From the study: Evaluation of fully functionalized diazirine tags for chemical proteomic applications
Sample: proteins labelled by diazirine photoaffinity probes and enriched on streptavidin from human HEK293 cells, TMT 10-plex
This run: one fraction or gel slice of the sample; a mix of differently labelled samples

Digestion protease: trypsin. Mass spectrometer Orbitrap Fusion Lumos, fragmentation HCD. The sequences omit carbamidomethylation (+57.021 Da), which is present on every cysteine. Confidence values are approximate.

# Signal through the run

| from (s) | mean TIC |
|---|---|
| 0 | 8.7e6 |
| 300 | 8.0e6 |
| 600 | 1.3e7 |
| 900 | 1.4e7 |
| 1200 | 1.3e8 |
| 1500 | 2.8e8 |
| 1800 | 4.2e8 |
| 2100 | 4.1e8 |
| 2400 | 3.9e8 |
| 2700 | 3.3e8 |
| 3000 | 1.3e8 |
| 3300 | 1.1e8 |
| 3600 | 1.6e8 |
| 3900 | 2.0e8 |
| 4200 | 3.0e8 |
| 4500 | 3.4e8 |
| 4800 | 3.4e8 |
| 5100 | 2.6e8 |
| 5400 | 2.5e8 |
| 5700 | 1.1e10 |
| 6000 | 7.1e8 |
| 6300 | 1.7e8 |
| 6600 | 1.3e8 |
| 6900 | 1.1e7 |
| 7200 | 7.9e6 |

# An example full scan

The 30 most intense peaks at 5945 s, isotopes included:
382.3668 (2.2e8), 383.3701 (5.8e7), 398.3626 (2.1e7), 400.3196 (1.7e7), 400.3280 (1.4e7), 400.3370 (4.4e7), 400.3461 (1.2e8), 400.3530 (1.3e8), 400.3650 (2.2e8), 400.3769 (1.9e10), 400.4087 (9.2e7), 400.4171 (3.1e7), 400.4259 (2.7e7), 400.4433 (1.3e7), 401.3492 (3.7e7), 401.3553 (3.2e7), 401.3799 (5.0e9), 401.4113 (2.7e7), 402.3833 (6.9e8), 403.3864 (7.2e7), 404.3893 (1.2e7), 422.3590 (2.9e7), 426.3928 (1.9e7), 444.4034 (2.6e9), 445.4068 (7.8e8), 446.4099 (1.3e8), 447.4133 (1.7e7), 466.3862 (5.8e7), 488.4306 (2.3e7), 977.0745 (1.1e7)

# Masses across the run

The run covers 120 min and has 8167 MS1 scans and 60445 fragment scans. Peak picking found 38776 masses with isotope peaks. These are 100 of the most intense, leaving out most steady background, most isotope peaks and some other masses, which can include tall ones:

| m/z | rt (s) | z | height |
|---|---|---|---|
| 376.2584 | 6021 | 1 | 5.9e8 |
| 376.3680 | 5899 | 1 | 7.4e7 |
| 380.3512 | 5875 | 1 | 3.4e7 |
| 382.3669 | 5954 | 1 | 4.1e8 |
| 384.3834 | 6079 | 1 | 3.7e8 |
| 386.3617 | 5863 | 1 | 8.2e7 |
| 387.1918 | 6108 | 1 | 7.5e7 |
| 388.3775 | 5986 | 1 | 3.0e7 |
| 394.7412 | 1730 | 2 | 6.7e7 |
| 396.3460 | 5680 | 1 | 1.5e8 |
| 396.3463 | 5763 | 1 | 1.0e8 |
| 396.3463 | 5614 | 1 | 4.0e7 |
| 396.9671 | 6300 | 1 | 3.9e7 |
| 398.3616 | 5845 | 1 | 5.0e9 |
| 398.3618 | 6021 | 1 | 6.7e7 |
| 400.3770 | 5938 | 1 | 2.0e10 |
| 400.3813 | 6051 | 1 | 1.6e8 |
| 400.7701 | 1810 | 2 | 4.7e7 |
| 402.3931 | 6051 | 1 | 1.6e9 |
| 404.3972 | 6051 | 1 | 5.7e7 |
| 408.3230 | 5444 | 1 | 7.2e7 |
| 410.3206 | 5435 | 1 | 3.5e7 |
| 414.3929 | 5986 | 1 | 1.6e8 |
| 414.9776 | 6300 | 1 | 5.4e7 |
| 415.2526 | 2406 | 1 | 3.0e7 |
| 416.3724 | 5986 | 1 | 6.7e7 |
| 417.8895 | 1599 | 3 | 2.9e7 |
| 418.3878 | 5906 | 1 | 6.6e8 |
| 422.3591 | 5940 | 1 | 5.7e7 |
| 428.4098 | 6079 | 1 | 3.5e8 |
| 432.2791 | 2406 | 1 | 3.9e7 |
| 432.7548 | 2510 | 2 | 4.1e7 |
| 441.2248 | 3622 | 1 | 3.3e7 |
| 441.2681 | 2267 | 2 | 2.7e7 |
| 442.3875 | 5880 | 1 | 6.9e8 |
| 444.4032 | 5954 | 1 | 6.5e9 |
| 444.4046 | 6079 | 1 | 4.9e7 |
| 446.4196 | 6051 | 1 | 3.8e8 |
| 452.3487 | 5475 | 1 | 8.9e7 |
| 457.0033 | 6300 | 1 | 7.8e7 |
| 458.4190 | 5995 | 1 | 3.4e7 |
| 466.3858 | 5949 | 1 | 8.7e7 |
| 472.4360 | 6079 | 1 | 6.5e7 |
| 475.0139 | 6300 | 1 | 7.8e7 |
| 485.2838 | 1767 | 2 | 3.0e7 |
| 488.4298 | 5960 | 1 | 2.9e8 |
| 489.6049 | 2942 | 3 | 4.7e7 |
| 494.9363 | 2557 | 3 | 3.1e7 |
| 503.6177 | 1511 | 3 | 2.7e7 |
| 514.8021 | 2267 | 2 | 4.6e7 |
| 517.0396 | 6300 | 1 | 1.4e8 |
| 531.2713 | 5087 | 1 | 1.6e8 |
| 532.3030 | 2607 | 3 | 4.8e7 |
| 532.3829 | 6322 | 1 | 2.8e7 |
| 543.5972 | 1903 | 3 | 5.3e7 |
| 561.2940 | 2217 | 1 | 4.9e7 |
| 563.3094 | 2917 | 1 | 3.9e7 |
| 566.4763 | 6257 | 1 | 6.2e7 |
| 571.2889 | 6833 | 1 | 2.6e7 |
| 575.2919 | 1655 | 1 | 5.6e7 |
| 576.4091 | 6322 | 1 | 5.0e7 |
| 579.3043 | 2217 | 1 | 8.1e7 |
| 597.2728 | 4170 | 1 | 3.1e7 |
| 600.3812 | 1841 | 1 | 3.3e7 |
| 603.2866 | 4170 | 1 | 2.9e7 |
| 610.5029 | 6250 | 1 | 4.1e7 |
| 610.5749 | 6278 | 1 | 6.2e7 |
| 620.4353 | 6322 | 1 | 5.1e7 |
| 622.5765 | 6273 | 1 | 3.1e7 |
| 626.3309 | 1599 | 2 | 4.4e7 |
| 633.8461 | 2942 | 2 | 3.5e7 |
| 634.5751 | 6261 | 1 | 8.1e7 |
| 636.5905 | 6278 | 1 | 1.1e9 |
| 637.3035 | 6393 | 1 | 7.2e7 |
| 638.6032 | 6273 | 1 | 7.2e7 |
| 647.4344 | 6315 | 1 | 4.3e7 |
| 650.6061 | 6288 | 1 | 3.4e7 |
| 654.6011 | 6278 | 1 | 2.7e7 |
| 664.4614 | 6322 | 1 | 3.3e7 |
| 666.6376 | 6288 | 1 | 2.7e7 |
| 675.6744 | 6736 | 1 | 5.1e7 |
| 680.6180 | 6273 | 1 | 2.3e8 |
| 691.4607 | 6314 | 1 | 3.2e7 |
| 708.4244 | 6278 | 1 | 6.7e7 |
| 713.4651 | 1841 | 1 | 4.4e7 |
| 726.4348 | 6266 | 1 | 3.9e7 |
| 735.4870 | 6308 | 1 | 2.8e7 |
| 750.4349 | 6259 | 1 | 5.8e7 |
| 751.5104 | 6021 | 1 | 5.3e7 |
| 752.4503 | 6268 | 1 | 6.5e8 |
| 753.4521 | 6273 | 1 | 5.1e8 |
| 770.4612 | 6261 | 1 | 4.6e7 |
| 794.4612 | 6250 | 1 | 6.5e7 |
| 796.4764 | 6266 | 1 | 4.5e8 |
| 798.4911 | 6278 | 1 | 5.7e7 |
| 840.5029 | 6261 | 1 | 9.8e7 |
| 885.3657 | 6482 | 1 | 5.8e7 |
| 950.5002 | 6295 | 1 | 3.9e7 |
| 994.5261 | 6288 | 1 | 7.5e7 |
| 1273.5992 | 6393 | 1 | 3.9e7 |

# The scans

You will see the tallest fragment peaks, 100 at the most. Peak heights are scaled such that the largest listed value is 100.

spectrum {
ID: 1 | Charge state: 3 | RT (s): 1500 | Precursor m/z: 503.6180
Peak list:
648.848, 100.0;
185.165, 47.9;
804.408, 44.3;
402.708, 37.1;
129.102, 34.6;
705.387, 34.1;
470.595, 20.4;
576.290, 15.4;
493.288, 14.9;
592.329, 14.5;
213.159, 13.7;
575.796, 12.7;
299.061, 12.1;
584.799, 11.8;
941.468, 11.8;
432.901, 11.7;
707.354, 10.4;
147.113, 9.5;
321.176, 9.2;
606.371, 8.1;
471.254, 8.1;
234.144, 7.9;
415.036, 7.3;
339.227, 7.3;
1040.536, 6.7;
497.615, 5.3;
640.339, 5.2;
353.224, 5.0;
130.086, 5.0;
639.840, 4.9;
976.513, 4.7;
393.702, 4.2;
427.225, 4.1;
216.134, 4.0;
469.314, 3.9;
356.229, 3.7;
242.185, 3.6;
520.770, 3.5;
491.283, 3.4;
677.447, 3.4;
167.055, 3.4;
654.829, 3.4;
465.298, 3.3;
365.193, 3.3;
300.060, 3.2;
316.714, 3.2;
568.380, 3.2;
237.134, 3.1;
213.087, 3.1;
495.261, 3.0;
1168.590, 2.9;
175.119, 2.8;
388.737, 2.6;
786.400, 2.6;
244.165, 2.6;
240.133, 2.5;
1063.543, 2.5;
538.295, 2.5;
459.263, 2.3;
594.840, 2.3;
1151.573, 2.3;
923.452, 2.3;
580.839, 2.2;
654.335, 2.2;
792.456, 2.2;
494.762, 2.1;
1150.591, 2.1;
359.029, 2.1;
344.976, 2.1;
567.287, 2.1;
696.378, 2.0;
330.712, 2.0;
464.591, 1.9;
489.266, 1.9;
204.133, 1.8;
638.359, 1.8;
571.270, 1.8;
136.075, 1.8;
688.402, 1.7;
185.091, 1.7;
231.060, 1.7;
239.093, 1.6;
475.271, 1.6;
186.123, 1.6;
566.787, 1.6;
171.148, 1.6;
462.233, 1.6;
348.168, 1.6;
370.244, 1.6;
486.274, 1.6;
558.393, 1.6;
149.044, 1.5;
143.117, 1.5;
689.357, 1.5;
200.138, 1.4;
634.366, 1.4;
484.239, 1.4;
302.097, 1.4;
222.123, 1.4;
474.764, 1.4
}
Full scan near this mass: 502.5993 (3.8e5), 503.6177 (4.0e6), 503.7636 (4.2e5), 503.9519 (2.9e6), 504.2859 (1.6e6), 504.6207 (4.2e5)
Possible sequences: {"VLKQVHPDTGISSK": "firm, 99%"}
Source protein: Histone H2B type 1-H (H2BC9, Q93079) (or a close relative)
Fragment matches:
* 129.102 = y1-18
* 130.086 = y1-17
* 147.113 = y1
* 185.091 = PD-28 internal
* 185.165 = a2
* 213.087 = PD internal
* 213.159 = b2
* 216.134 = y2-18
* 234.144 = y2
* 237.134 = VH internal
* 242.185 = LK internal
* 321.176 = y3
* 353.224 = b6^2+
* 356.229 = KQV internal
* 365.193 = QVH internal
* 370.244 = LKQ internal
* 393.702 = y8-18^2+
* 402.708 = y8^2+
* 432.901 = y12^3+
* 459.263 = b8^2+
* 462.233 = y9-18^2+
* 469.314 = b4
* 470.595 = y13^3+
* 484.239 = PDTGI internal
* 491.283 = y5
* 493.288 = KQVH internal
* 497.615 = precursor-18^3+
* 520.770 = y10^2+
* 538.295 = b10^2+
* 568.380 = b5
* 571.270 = PDTGIS internal
* 575.796 = y11-18^2+
* 576.290 = y11-17^2+
* 584.799 = y11^2+
* 592.329 = y6
* 594.840 = b11^2+
* 638.359 = b12^2+
* 639.840 = y12-18^2+
* 640.339 = y12-17^2+
* 648.848 = y12^2+
* 696.378 = y13-18^2+
* 705.387 = y13^2+
* 707.354 = y7
* 786.400 = y8-18
* 804.408 = y8
* 923.452 = y9-18
* 941.468 = y9
* 1040.536 = y10
* 1150.591 = y11-18
* 1151.573 = y11-17
* 1168.590 = y11

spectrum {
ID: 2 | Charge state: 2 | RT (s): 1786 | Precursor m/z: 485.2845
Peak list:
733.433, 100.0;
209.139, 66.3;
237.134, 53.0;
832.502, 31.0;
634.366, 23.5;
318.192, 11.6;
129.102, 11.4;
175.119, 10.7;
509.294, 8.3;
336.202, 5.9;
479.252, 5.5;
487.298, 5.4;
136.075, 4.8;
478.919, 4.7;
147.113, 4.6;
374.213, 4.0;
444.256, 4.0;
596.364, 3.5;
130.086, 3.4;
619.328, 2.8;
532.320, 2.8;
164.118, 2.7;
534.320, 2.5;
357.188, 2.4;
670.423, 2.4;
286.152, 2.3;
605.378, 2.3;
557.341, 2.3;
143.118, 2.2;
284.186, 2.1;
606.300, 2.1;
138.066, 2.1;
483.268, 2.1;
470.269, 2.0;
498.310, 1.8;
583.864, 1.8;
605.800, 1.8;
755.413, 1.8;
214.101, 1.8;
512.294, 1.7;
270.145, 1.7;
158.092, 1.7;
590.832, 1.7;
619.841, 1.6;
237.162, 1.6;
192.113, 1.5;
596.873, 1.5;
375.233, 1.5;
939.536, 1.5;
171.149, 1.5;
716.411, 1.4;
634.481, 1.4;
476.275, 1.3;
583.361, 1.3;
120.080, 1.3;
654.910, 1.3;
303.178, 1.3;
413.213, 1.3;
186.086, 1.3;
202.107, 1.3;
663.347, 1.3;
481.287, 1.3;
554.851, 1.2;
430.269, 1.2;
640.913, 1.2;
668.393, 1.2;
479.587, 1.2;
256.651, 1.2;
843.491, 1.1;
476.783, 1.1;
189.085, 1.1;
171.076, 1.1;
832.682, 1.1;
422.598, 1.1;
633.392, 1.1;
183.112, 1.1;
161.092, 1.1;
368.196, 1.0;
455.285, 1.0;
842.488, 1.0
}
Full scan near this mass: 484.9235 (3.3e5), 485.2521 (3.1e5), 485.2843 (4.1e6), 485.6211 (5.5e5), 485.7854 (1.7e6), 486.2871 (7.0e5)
Possible sequences: {"HVVFIAQR": "firm, 99%"}
Source protein: Small ribosomal subunit protein eS7 (RPS7, P62081)
Fragment matches:
* 120.080 = imm. F
* 158.092 = y1-17
* 175.119 = y1
* 209.139 = a2
* 237.134 = b2
* 286.152 = y2-17
* 303.178 = y2
* 318.192 = b3-18
* 336.202 = b3
* 357.188 = y3-17
* 374.213 = y3
* 470.269 = y4-17
* 476.275 = precursor-18^2+
* 483.268 = b4
* 487.298 = y4
* 634.366 = y5
* 716.411 = y6-17
* 733.433 = y6
* 832.502 = y7

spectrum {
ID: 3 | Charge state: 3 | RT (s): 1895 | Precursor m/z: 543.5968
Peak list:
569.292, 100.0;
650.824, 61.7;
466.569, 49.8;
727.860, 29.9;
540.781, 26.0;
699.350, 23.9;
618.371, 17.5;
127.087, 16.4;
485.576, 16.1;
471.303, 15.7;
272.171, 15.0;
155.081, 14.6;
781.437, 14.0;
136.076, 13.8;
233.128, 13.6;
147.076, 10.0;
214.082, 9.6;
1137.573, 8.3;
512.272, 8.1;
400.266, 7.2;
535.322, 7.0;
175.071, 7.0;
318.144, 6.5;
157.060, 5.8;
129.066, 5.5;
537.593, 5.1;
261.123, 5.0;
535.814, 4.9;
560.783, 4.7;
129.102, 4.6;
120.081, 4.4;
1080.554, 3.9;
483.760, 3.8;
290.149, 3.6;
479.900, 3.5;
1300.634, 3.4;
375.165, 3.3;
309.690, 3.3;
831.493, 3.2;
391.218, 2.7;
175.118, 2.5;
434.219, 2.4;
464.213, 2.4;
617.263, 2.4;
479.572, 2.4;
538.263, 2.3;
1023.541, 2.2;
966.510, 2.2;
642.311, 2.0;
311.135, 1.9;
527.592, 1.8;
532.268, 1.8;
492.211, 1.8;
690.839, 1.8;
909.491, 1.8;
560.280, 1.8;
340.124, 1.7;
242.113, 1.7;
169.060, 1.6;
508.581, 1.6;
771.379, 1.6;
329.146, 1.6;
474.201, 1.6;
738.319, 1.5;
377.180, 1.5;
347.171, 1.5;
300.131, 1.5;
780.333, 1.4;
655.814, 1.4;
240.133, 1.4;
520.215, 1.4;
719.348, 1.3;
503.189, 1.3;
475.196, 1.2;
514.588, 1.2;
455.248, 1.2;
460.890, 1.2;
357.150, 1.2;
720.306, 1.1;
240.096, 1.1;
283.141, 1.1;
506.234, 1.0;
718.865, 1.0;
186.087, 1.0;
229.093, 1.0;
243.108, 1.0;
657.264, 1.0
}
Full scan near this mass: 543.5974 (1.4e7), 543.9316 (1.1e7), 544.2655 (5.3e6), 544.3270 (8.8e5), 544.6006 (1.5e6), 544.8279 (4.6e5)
Possible sequences: {"SSGPYGGGGQYFAKPR": "firm, 99%"}
Source protein: Heterogeneous nuclear ribonucleoprotein A1 (HNRNPA1, P09651)
Fragment matches:
* 120.081 = imm. F
* 127.087 = GP-28 internal
* 136.076 = imm. Y
* 147.076 = a2
* 155.081 = GP internal
* 157.060 = b2-18
* 175.071 = b2
* 175.118 = y1
* 186.087 = GQ internal
* 214.082 = b3-18
* 229.093 = GGGG internal
* 233.128 = PY-28 internal
* 242.113 = SGP internal
* 243.108 = GGQ internal
* 261.123 = PY internal
* 272.171 = y2
* 300.131 = GGGQ internal
* 309.690 = y5^2+
* 311.135 = b4-18
* 318.144 = GPY internal
* 329.146 = b4
* 375.165 = GPYG internal
* 391.218 = y6^2+
* 400.266 = y3
* 455.248 = y7^2+
* 464.213 = a5
* 466.569 = y13^3+
* 471.303 = y4
* 474.201 = b5-18
* 483.760 = y8^2+
* 485.576 = y14^3+
* 492.211 = b5
* 512.272 = y9^2+
* 514.588 = y15^3+
* 532.268 = y10-17^2+
* 537.593 = precursor-18^3+
* 540.781 = y10^2+
* 560.783 = y11-17^2+
* 569.292 = y11^2+
* 618.371 = y5
* 642.311 = y12-17^2+
* 650.824 = y12^2+
* 690.839 = y13-17^2+
* 699.350 = y13^2+
* 719.348 = y14-17^2+
* 727.860 = y14^2+
* 771.379 = y15^2+
* 781.437 = y6
* 909.491 = y7
* 966.510 = y8
* 1023.541 = y9
* 1080.554 = y10
* 1137.573 = y11
* 1300.634 = y12

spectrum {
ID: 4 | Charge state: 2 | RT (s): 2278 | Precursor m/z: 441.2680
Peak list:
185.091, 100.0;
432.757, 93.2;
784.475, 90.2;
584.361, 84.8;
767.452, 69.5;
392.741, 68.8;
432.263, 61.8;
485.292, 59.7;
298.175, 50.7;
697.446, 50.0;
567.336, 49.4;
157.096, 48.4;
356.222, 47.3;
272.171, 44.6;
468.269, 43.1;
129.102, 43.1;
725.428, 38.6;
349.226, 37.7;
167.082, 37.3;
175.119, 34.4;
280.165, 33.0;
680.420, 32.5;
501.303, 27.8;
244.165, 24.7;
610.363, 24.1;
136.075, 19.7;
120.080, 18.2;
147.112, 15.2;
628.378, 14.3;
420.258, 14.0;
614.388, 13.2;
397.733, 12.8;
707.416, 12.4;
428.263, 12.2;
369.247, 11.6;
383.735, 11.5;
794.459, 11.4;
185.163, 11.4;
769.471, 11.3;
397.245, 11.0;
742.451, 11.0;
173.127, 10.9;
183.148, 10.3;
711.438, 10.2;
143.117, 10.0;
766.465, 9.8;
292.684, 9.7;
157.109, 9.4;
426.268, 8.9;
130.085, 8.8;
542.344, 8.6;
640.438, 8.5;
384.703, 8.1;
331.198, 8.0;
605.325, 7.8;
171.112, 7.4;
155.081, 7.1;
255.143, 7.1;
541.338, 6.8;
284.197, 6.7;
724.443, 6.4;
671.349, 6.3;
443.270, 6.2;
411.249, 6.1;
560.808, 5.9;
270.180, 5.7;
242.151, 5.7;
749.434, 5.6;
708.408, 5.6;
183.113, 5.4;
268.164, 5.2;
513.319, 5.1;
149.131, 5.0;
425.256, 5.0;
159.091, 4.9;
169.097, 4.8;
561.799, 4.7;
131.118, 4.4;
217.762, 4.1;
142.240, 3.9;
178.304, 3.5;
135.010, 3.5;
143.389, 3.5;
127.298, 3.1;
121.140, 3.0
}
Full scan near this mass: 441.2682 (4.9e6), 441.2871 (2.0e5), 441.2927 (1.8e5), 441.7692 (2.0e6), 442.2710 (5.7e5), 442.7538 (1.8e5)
Possible sequences: {"PSIVGRPR": "firm, 99%"}
Source protein: Actin, cytoplasmic 2 (ACTG1, P63261) (or a close relative)
Fragment matches:
* 157.096 = a2
* 157.109 = y1-18
* 167.082 = b2-18
* 175.119 = y1
* 185.091 = b2
* 255.143 = y2-17
* 270.180 = a3
* 272.171 = y2
* 280.165 = b3-18
* 292.684 = y5^2+
* 298.175 = b3
* 349.226 = y6^2+
* 369.247 = a4
* 383.735 = y7-18^2+
* 392.741 = y7^2+
* 397.245 = b4
* 411.249 = y3-17
* 432.263 = precursor-18^2+
* 432.757 = precursor-17^2+
* 468.269 = y4-17
* 485.292 = y4
* 567.336 = y5-17
* 584.361 = y5
* 610.363 = b6
* 680.420 = y6-17
* 697.446 = y6
* 707.416 = b7
* 766.465 = y7-18
* 767.452 = y7-17
* 784.475 = y7

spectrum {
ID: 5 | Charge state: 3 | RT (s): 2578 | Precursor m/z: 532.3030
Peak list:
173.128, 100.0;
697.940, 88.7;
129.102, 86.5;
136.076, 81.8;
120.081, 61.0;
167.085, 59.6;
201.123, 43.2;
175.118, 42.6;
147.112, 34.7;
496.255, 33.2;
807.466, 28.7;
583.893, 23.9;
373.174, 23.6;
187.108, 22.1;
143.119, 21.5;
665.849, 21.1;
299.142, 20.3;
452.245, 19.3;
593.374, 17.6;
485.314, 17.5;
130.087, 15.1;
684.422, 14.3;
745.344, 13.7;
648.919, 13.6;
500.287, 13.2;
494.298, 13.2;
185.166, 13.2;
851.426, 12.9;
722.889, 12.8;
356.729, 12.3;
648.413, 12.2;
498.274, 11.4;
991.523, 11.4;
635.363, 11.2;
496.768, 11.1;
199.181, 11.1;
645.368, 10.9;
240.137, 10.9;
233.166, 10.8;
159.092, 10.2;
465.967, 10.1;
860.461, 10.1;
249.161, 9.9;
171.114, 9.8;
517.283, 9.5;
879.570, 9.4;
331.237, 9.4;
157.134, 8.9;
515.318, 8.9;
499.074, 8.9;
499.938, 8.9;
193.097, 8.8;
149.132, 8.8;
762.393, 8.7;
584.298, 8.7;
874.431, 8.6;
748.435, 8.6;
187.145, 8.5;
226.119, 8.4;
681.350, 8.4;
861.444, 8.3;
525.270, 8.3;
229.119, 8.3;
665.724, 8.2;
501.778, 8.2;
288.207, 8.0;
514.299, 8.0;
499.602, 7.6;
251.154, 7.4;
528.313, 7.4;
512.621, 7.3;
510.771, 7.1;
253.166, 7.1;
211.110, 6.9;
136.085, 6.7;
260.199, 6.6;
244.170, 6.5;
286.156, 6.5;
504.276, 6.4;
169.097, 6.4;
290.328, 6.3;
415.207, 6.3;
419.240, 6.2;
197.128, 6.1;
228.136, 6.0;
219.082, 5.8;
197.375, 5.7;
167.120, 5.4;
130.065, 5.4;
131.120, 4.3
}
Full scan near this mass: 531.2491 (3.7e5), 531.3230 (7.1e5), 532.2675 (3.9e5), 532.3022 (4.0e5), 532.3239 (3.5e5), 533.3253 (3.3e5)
Possible sequences: {"RKTVTAMDVVYALK": "firm, 99%"}
Source protein: Histone H4 (H4C1, P62805)
Fragment matches:
* 129.102 = y1-18
* 130.087 = y1-17
* 136.076 = imm. Y
* 147.112 = y1
* 260.199 = y2
* 331.237 = y3
* 452.245 = b8^2+
* 485.314 = b4
* 494.298 = y4
* 496.768 = y9-17^2+
* 501.778 = b9^2+
* 593.374 = y5
* 807.466 = y7
* 991.523 = y9-18

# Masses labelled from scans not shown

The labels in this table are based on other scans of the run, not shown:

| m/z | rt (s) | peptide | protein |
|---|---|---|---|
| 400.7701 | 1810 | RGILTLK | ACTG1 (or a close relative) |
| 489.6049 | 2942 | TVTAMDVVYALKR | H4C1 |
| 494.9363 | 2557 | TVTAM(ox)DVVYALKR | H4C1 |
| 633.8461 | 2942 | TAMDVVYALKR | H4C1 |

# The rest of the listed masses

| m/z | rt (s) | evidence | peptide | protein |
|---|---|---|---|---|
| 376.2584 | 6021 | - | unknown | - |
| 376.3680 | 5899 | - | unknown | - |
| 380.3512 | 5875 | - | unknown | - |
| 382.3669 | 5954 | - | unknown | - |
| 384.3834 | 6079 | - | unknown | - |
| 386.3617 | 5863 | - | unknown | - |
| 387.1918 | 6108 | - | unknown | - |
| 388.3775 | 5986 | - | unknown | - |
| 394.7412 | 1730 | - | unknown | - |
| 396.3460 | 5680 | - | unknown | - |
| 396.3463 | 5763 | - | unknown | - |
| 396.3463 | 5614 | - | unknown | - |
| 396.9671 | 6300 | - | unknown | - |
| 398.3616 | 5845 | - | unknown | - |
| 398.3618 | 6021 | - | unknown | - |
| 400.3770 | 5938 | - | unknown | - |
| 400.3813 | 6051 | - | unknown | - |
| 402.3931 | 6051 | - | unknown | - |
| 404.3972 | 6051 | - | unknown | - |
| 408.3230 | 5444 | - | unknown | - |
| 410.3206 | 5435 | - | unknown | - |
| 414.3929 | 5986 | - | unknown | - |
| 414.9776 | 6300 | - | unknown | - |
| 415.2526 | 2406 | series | likely an ethoxylated polymer, one of a series with steps of C2H4O | - |
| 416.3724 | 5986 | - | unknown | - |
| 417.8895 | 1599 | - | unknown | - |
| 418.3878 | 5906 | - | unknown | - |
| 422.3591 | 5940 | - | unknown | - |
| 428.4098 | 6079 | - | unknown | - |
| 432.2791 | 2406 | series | likely an ethoxylated polymer, one of a series with steps of C2H4O | - |
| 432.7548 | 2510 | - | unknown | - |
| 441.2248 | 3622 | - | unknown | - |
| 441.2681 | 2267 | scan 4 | PSIVGRPR | ACTG1 (or a close relative) |
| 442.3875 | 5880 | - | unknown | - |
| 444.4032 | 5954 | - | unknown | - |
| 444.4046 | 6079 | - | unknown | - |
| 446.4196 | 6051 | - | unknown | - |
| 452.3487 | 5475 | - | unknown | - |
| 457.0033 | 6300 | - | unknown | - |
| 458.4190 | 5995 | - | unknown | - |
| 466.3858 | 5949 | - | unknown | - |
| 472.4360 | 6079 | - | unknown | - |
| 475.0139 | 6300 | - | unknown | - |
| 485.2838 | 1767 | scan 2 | HVVFIAQR | RPS7 |
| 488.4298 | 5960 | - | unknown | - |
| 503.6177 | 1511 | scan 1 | VLKQVHPDTGISSK | H2BC9 (or a close relative) |
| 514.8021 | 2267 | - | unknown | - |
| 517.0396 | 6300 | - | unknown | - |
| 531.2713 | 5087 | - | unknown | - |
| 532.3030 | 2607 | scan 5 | RKTVTAMDVVYALK | H4C1 |
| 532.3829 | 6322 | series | likely an ethoxylated polymer, one of a series with steps of C2H4O | - |
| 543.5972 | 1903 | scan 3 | SSGPYGGGGQYFAKPR | HNRNPA1 |
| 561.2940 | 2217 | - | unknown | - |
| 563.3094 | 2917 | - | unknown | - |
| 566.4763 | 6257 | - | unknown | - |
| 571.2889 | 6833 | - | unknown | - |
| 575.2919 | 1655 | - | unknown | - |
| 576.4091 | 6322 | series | likely an ethoxylated polymer, one of a series with steps of C2H4O | - |
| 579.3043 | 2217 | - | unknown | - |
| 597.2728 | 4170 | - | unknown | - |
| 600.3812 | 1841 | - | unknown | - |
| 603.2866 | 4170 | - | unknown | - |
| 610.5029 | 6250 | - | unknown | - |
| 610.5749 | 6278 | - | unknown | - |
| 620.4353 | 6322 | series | likely an ethoxylated polymer, one of a series with steps of C2H4O | - |
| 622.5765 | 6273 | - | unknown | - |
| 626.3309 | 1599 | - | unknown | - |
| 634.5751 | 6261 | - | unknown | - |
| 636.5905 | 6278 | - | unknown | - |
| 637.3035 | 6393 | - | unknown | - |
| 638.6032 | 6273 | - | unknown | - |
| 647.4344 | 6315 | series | likely an ethoxylated polymer, one of a series with steps of C2H4O | - |
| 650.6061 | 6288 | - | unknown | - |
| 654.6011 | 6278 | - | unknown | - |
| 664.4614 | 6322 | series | likely an ethoxylated polymer, one of a series with steps of C2H4O | - |
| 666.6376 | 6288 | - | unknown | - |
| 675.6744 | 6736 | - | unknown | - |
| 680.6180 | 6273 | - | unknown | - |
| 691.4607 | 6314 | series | likely an ethoxylated polymer, one of a series with steps of C2H4O | - |
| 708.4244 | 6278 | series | likely an ethoxylated polymer, one of a series with steps of C2H4O | - |
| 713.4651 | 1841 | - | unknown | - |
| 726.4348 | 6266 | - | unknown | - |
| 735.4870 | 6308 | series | likely an ethoxylated polymer, one of a series with steps of C2H4O | - |
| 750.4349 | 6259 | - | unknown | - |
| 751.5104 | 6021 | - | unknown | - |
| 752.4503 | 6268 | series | likely an ethoxylated polymer, one of a series with steps of C2H4O | - |
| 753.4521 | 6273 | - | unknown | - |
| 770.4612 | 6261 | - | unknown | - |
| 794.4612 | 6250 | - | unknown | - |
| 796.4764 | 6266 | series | likely an ethoxylated polymer, one of a series with steps of C2H4O | - |
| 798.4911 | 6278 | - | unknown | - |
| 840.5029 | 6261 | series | likely an ethoxylated polymer, one of a series with steps of C2H4O | - |
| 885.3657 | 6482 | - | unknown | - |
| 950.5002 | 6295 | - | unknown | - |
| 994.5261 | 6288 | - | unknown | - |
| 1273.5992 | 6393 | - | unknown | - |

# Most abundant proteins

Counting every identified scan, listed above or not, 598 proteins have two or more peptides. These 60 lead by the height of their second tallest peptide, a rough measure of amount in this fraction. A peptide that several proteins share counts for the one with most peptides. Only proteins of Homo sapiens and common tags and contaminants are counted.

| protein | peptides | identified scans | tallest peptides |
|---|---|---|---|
| Histone H4 (H4C1, P62805) | 24 | 102 | 4.8e7 4.7e7 3.5e7 |
| Actin, cytoplasmic 2 (ACTG1, P63261) | 57 | 263 | 4.7e7 3.4e7 2.7e7 |
| Heterogeneous nuclear ribonucleoproteins C1/C2 (HNRNPC, P07910) | 23 | 43 | 2.6e7 2.4e7 1.4e7 |
| Histone H3.2 (H3C15, Q71DI3) | 20 | 38 | 1.2e8 2.2e7 1.9e7 |
| Histone H2B type 1-H (H2BC9, Q93079) (or a close relative) | 26 | 66 | 2.7e7 2.0e7 1.4e7 |
| Histone H2A type 2-A (H2AC18, Q6FI13) (or a close relative) | 15 | 53 | 6.1e8 1.7e7 1.4e7 |
| ATP synthase peripheral stalk subunit b, mitochondrial (ATP5PB, P24539) | 19 | 23 | 1.9e7 1.6e7 2.8e6 |
| Histone H1.2 (H1-2, P16403) | 22 | 31 | 1.8e7 1.3e7 3.9e6 |
| ADP/ATP translocase 2 (SLC25A5, P05141) | 58 | 159 | 2.7e7 1.2e7 1.1e7 |
| 60 kDa heat shock protein, mitochondrial (HSPD1, P10809) | 56 | 88 | 1.7e7 1.1e7 7.3e6 |
| Small ribosomal subunit protein eS7 (RPS7, P62081) | 18 | 28 | 3.0e7 8.4e6 4.0e6 |
| Heterogeneous nuclear ribonucleoprotein A1 (HNRNPA1, P09651) | 29 | 62 | 5.3e7 8.3e6 5.9e6 |
| Heterogeneous nuclear ribonucleoprotein A/B (HNRNPAB, Q99729) | 27 | 39 | 1.2e7 7.3e6 3.4e6 |
| Heat shock 70 kDa protein 1A (HSPA1A, P0DMV8) | 26 | 39 | 6.7e6 6.3e6 4.6e6 |
| Histone H2B type 1-O (H2BC17, P23527) (or a close relative) | 6 | 11 | 8.1e6 5.9e6 3.2e6 |
| Sideroflexin-1 (SFXN1, Q9H9B4) | 12 | 18 | 1.7e7 5.7e6 3.0e6 |
| Elongation factor 1-alpha 1 (EEF1A1, P68104) (or a close relative) | 23 | 39 | 2.5e7 5.1e6 2.4e6 |
| Heterogeneous nuclear ribonucleoprotein A3 (HNRNPA3, P51991) | 16 | 26 | 9.1e6 4.8e6 3.3e6 |
| ATP synthase F(0) complex subunit e, mitochondrial (ATP5ME, P56385) | 4 | 6 | 5.4e6 4.8e6 5.4e5 |
| Vimentin (VIM, P08670) | 26 | 37 | 8.3e6 4.3e6 3.0e6 |
| Tubulin beta chain (TUBB, P07437) | 12 | 27 | 5.3e6 4.2e6 2.9e6 |
| Heterogeneous nuclear ribonucleoproteins A2/B1 (HNRNPA2B1, P22626) | 23 | 41 | 9.0e6 4.0e6 3.9e6 |
| Heterogeneous nuclear ribonucleoprotein M (HNRNPM, P52272) | 11 | 35 | 2.0e7 3.9e6 2.5e6 |
| ATP synthase F(1) complex subunit gamma, mitochondrial (ATP5F1C, P36542) | 14 | 23 | 9.7e6 3.9e6 1.6e6 |
| Small ribosomal subunit protein uS3 (RPS3, P23396) | 16 | 18 | 5.8e6 3.8e6 3.2e6 |
| Enoyl-CoA hydratase, mitochondrial (ECHS1, P30084) | 14 | 19 | 6.0e6 3.7e6 2.1e6 |
| Malate dehydrogenase, mitochondrial (MDH2, P40926) | 34 | 48 | 3.7e6 3.6e6 3.4e6 |
| Heterogeneous nuclear ribonucleoprotein D0 (HNRNPD, Q14103) | 24 | 37 | 6.1e6 3.6e6 2.9e6 |
| ATP synthase F(1) complex subunit alpha, mitochondrial (ATP5F1A, P25705) | 32 | 38 | 5.2e6 3.5e6 2.8e6 |
| Thioredoxin-dependent peroxide reductase, mitochondrial (PRDX3, P30048) | 9 | 14 | 8.2e6 3.4e6 2.6e6 |
| Heat shock cognate 71 kDa protein (HSPA8, P11142) | 20 | 39 | 5.2e6 3.3e6 2.5e6 |
| Polypyrimidine tract-binding protein 1 (PTBP1, P26599) | 19 | 27 | 3.4e6 3.3e6 2.9e6 |
| Spliceosome RNA helicase DDX39B (DDX39B, Q13838) | 14 | 18 | 3.9e6 3.3e6 1.8e6 |
| Solute carrier family 25 member 3 (SLC25A3, Q00325) | 29 | 51 | 4.3e6 3.2e6 3.2e6 |
| Heterogeneous nuclear ribonucleoprotein D-like (HNRNPDL, O14979) | 14 | 18 | 4.1e6 3.2e6 2.0e6 |
| ATP synthase F(0) complex subunit g, mitochondrial (ATP5MG, O75964) | 10 | 15 | 8.0e6 3.2e6 8.3e5 |
| Non-selective voltage-gated ion channel VDAC2 (VDAC2, P45880) | 9 | 12 | 1.9e7 3.2e6 2.0e6 |
| Ribosomal L1 domain-containing protein 1 (RSL1D1, O76021) | 10 | 11 | 3.2e6 3.2e6 2.2e6 |
| Enhancer of rudimentary homolog (ERH, P84090) | 6 | 10 | 3.9e6 3.2e6 2.6e6 |
| ATP synthase F(0) complex subunit k, mitochondrial (ATP5MK, Q96IX5) | 4 | 7 | 3.9e6 3.2e6 1.2e6 |
| Peptidyl-prolyl cis-trans isomerase B (PPIB, P23284) | 18 | 32 | 3.2e6 3.1e6 2.4e6 |
| Prohibitin-2 (PHB2, Q99623) | 17 | 22 | 4.7e6 3.1e6 3.1e6 |
| Non-selective voltage-gated ion channel VDAC1 (VDAC1, P21796) | 15 | 22 | 2.8e7 3.1e6 2.3e6 |
| Sterol carrier protein 2 (SCP2, P22307) | 13 | 17 | 3.4e6 3.1e6 1.4e6 |
| Prohibitin 1 (PHB1, P35232) | 16 | 22 | 8.0e6 3.0e6 2.7e6 |
| Calnexin (CANX, P27824) | 14 | 20 | 3.2e6 3.0e6 2.0e6 |
| Small ribosomal subunit protein uS9 (RPS16, P62249) | 14 | 19 | 6.7e6 2.9e6 2.3e6 |
| Streptavidin (P22629, Streptomyces avidinii), a common contaminant | 8 | 10 | 3.6e6 2.9e6 1.9e6 |
| ATP synthase F(1) complex subunit beta, mitochondrial (ATP5F1B, P06576) | 23 | 32 | 3.2e6 2.8e6 2.0e6 |
| Heterogeneous nuclear ribonucleoprotein K (HNRNPK, P61978) | 21 | 26 | 8.2e6 2.8e6 2.7e6 |
| Small ribosomal subunit protein uS15 (RPS13, P62277) | 8 | 12 | 3.3e6 2.8e6 9.0e5 |
| Trypsin (P00761, Sus scrofa), a common contaminant | 5 | 6 | 1.2e7 2.8e6 6.7e5 |
| Nucleophosmin (NPM1, P06748) | 19 | 28 | 4.5e6 2.7e6 2.7e6 |
| GTP-binding nuclear protein Ran (RAN, P62826) | 17 | 21 | 4.2e6 2.7e6 1.8e6 |
| Membrane-associated progesterone receptor component 1 (PGRMC1, O00264) | 7 | 13 | 3.8e6 2.7e6 1.6e6 |
| Cytochrome c oxidase subunit 5B, mitochondrial (COX5B, P10606) | 7 | 8 | 3.1e6 2.7e6 1.2e6 |
| Nucleoside diphosphate kinase B (NME2, P22392) | 12 | 17 | 3.9e6 2.6e6 1.5e6 |
| Myosin light polypeptide 6 (MYL6, P60660) | 6 | 8 | 3.7e6 2.6e6 6.4e5 |
| Ubiquitin-ribosomal protein eS31 fusion protein (RPS27A, P62979) | 11 | 17 | 8.1e6 2.5e6 2.1e6 |
| ATP-dependent RNA helicase A (DHX9, Q08211) | 14 | 19 | 2.5e6 2.4e6 2.4e6 |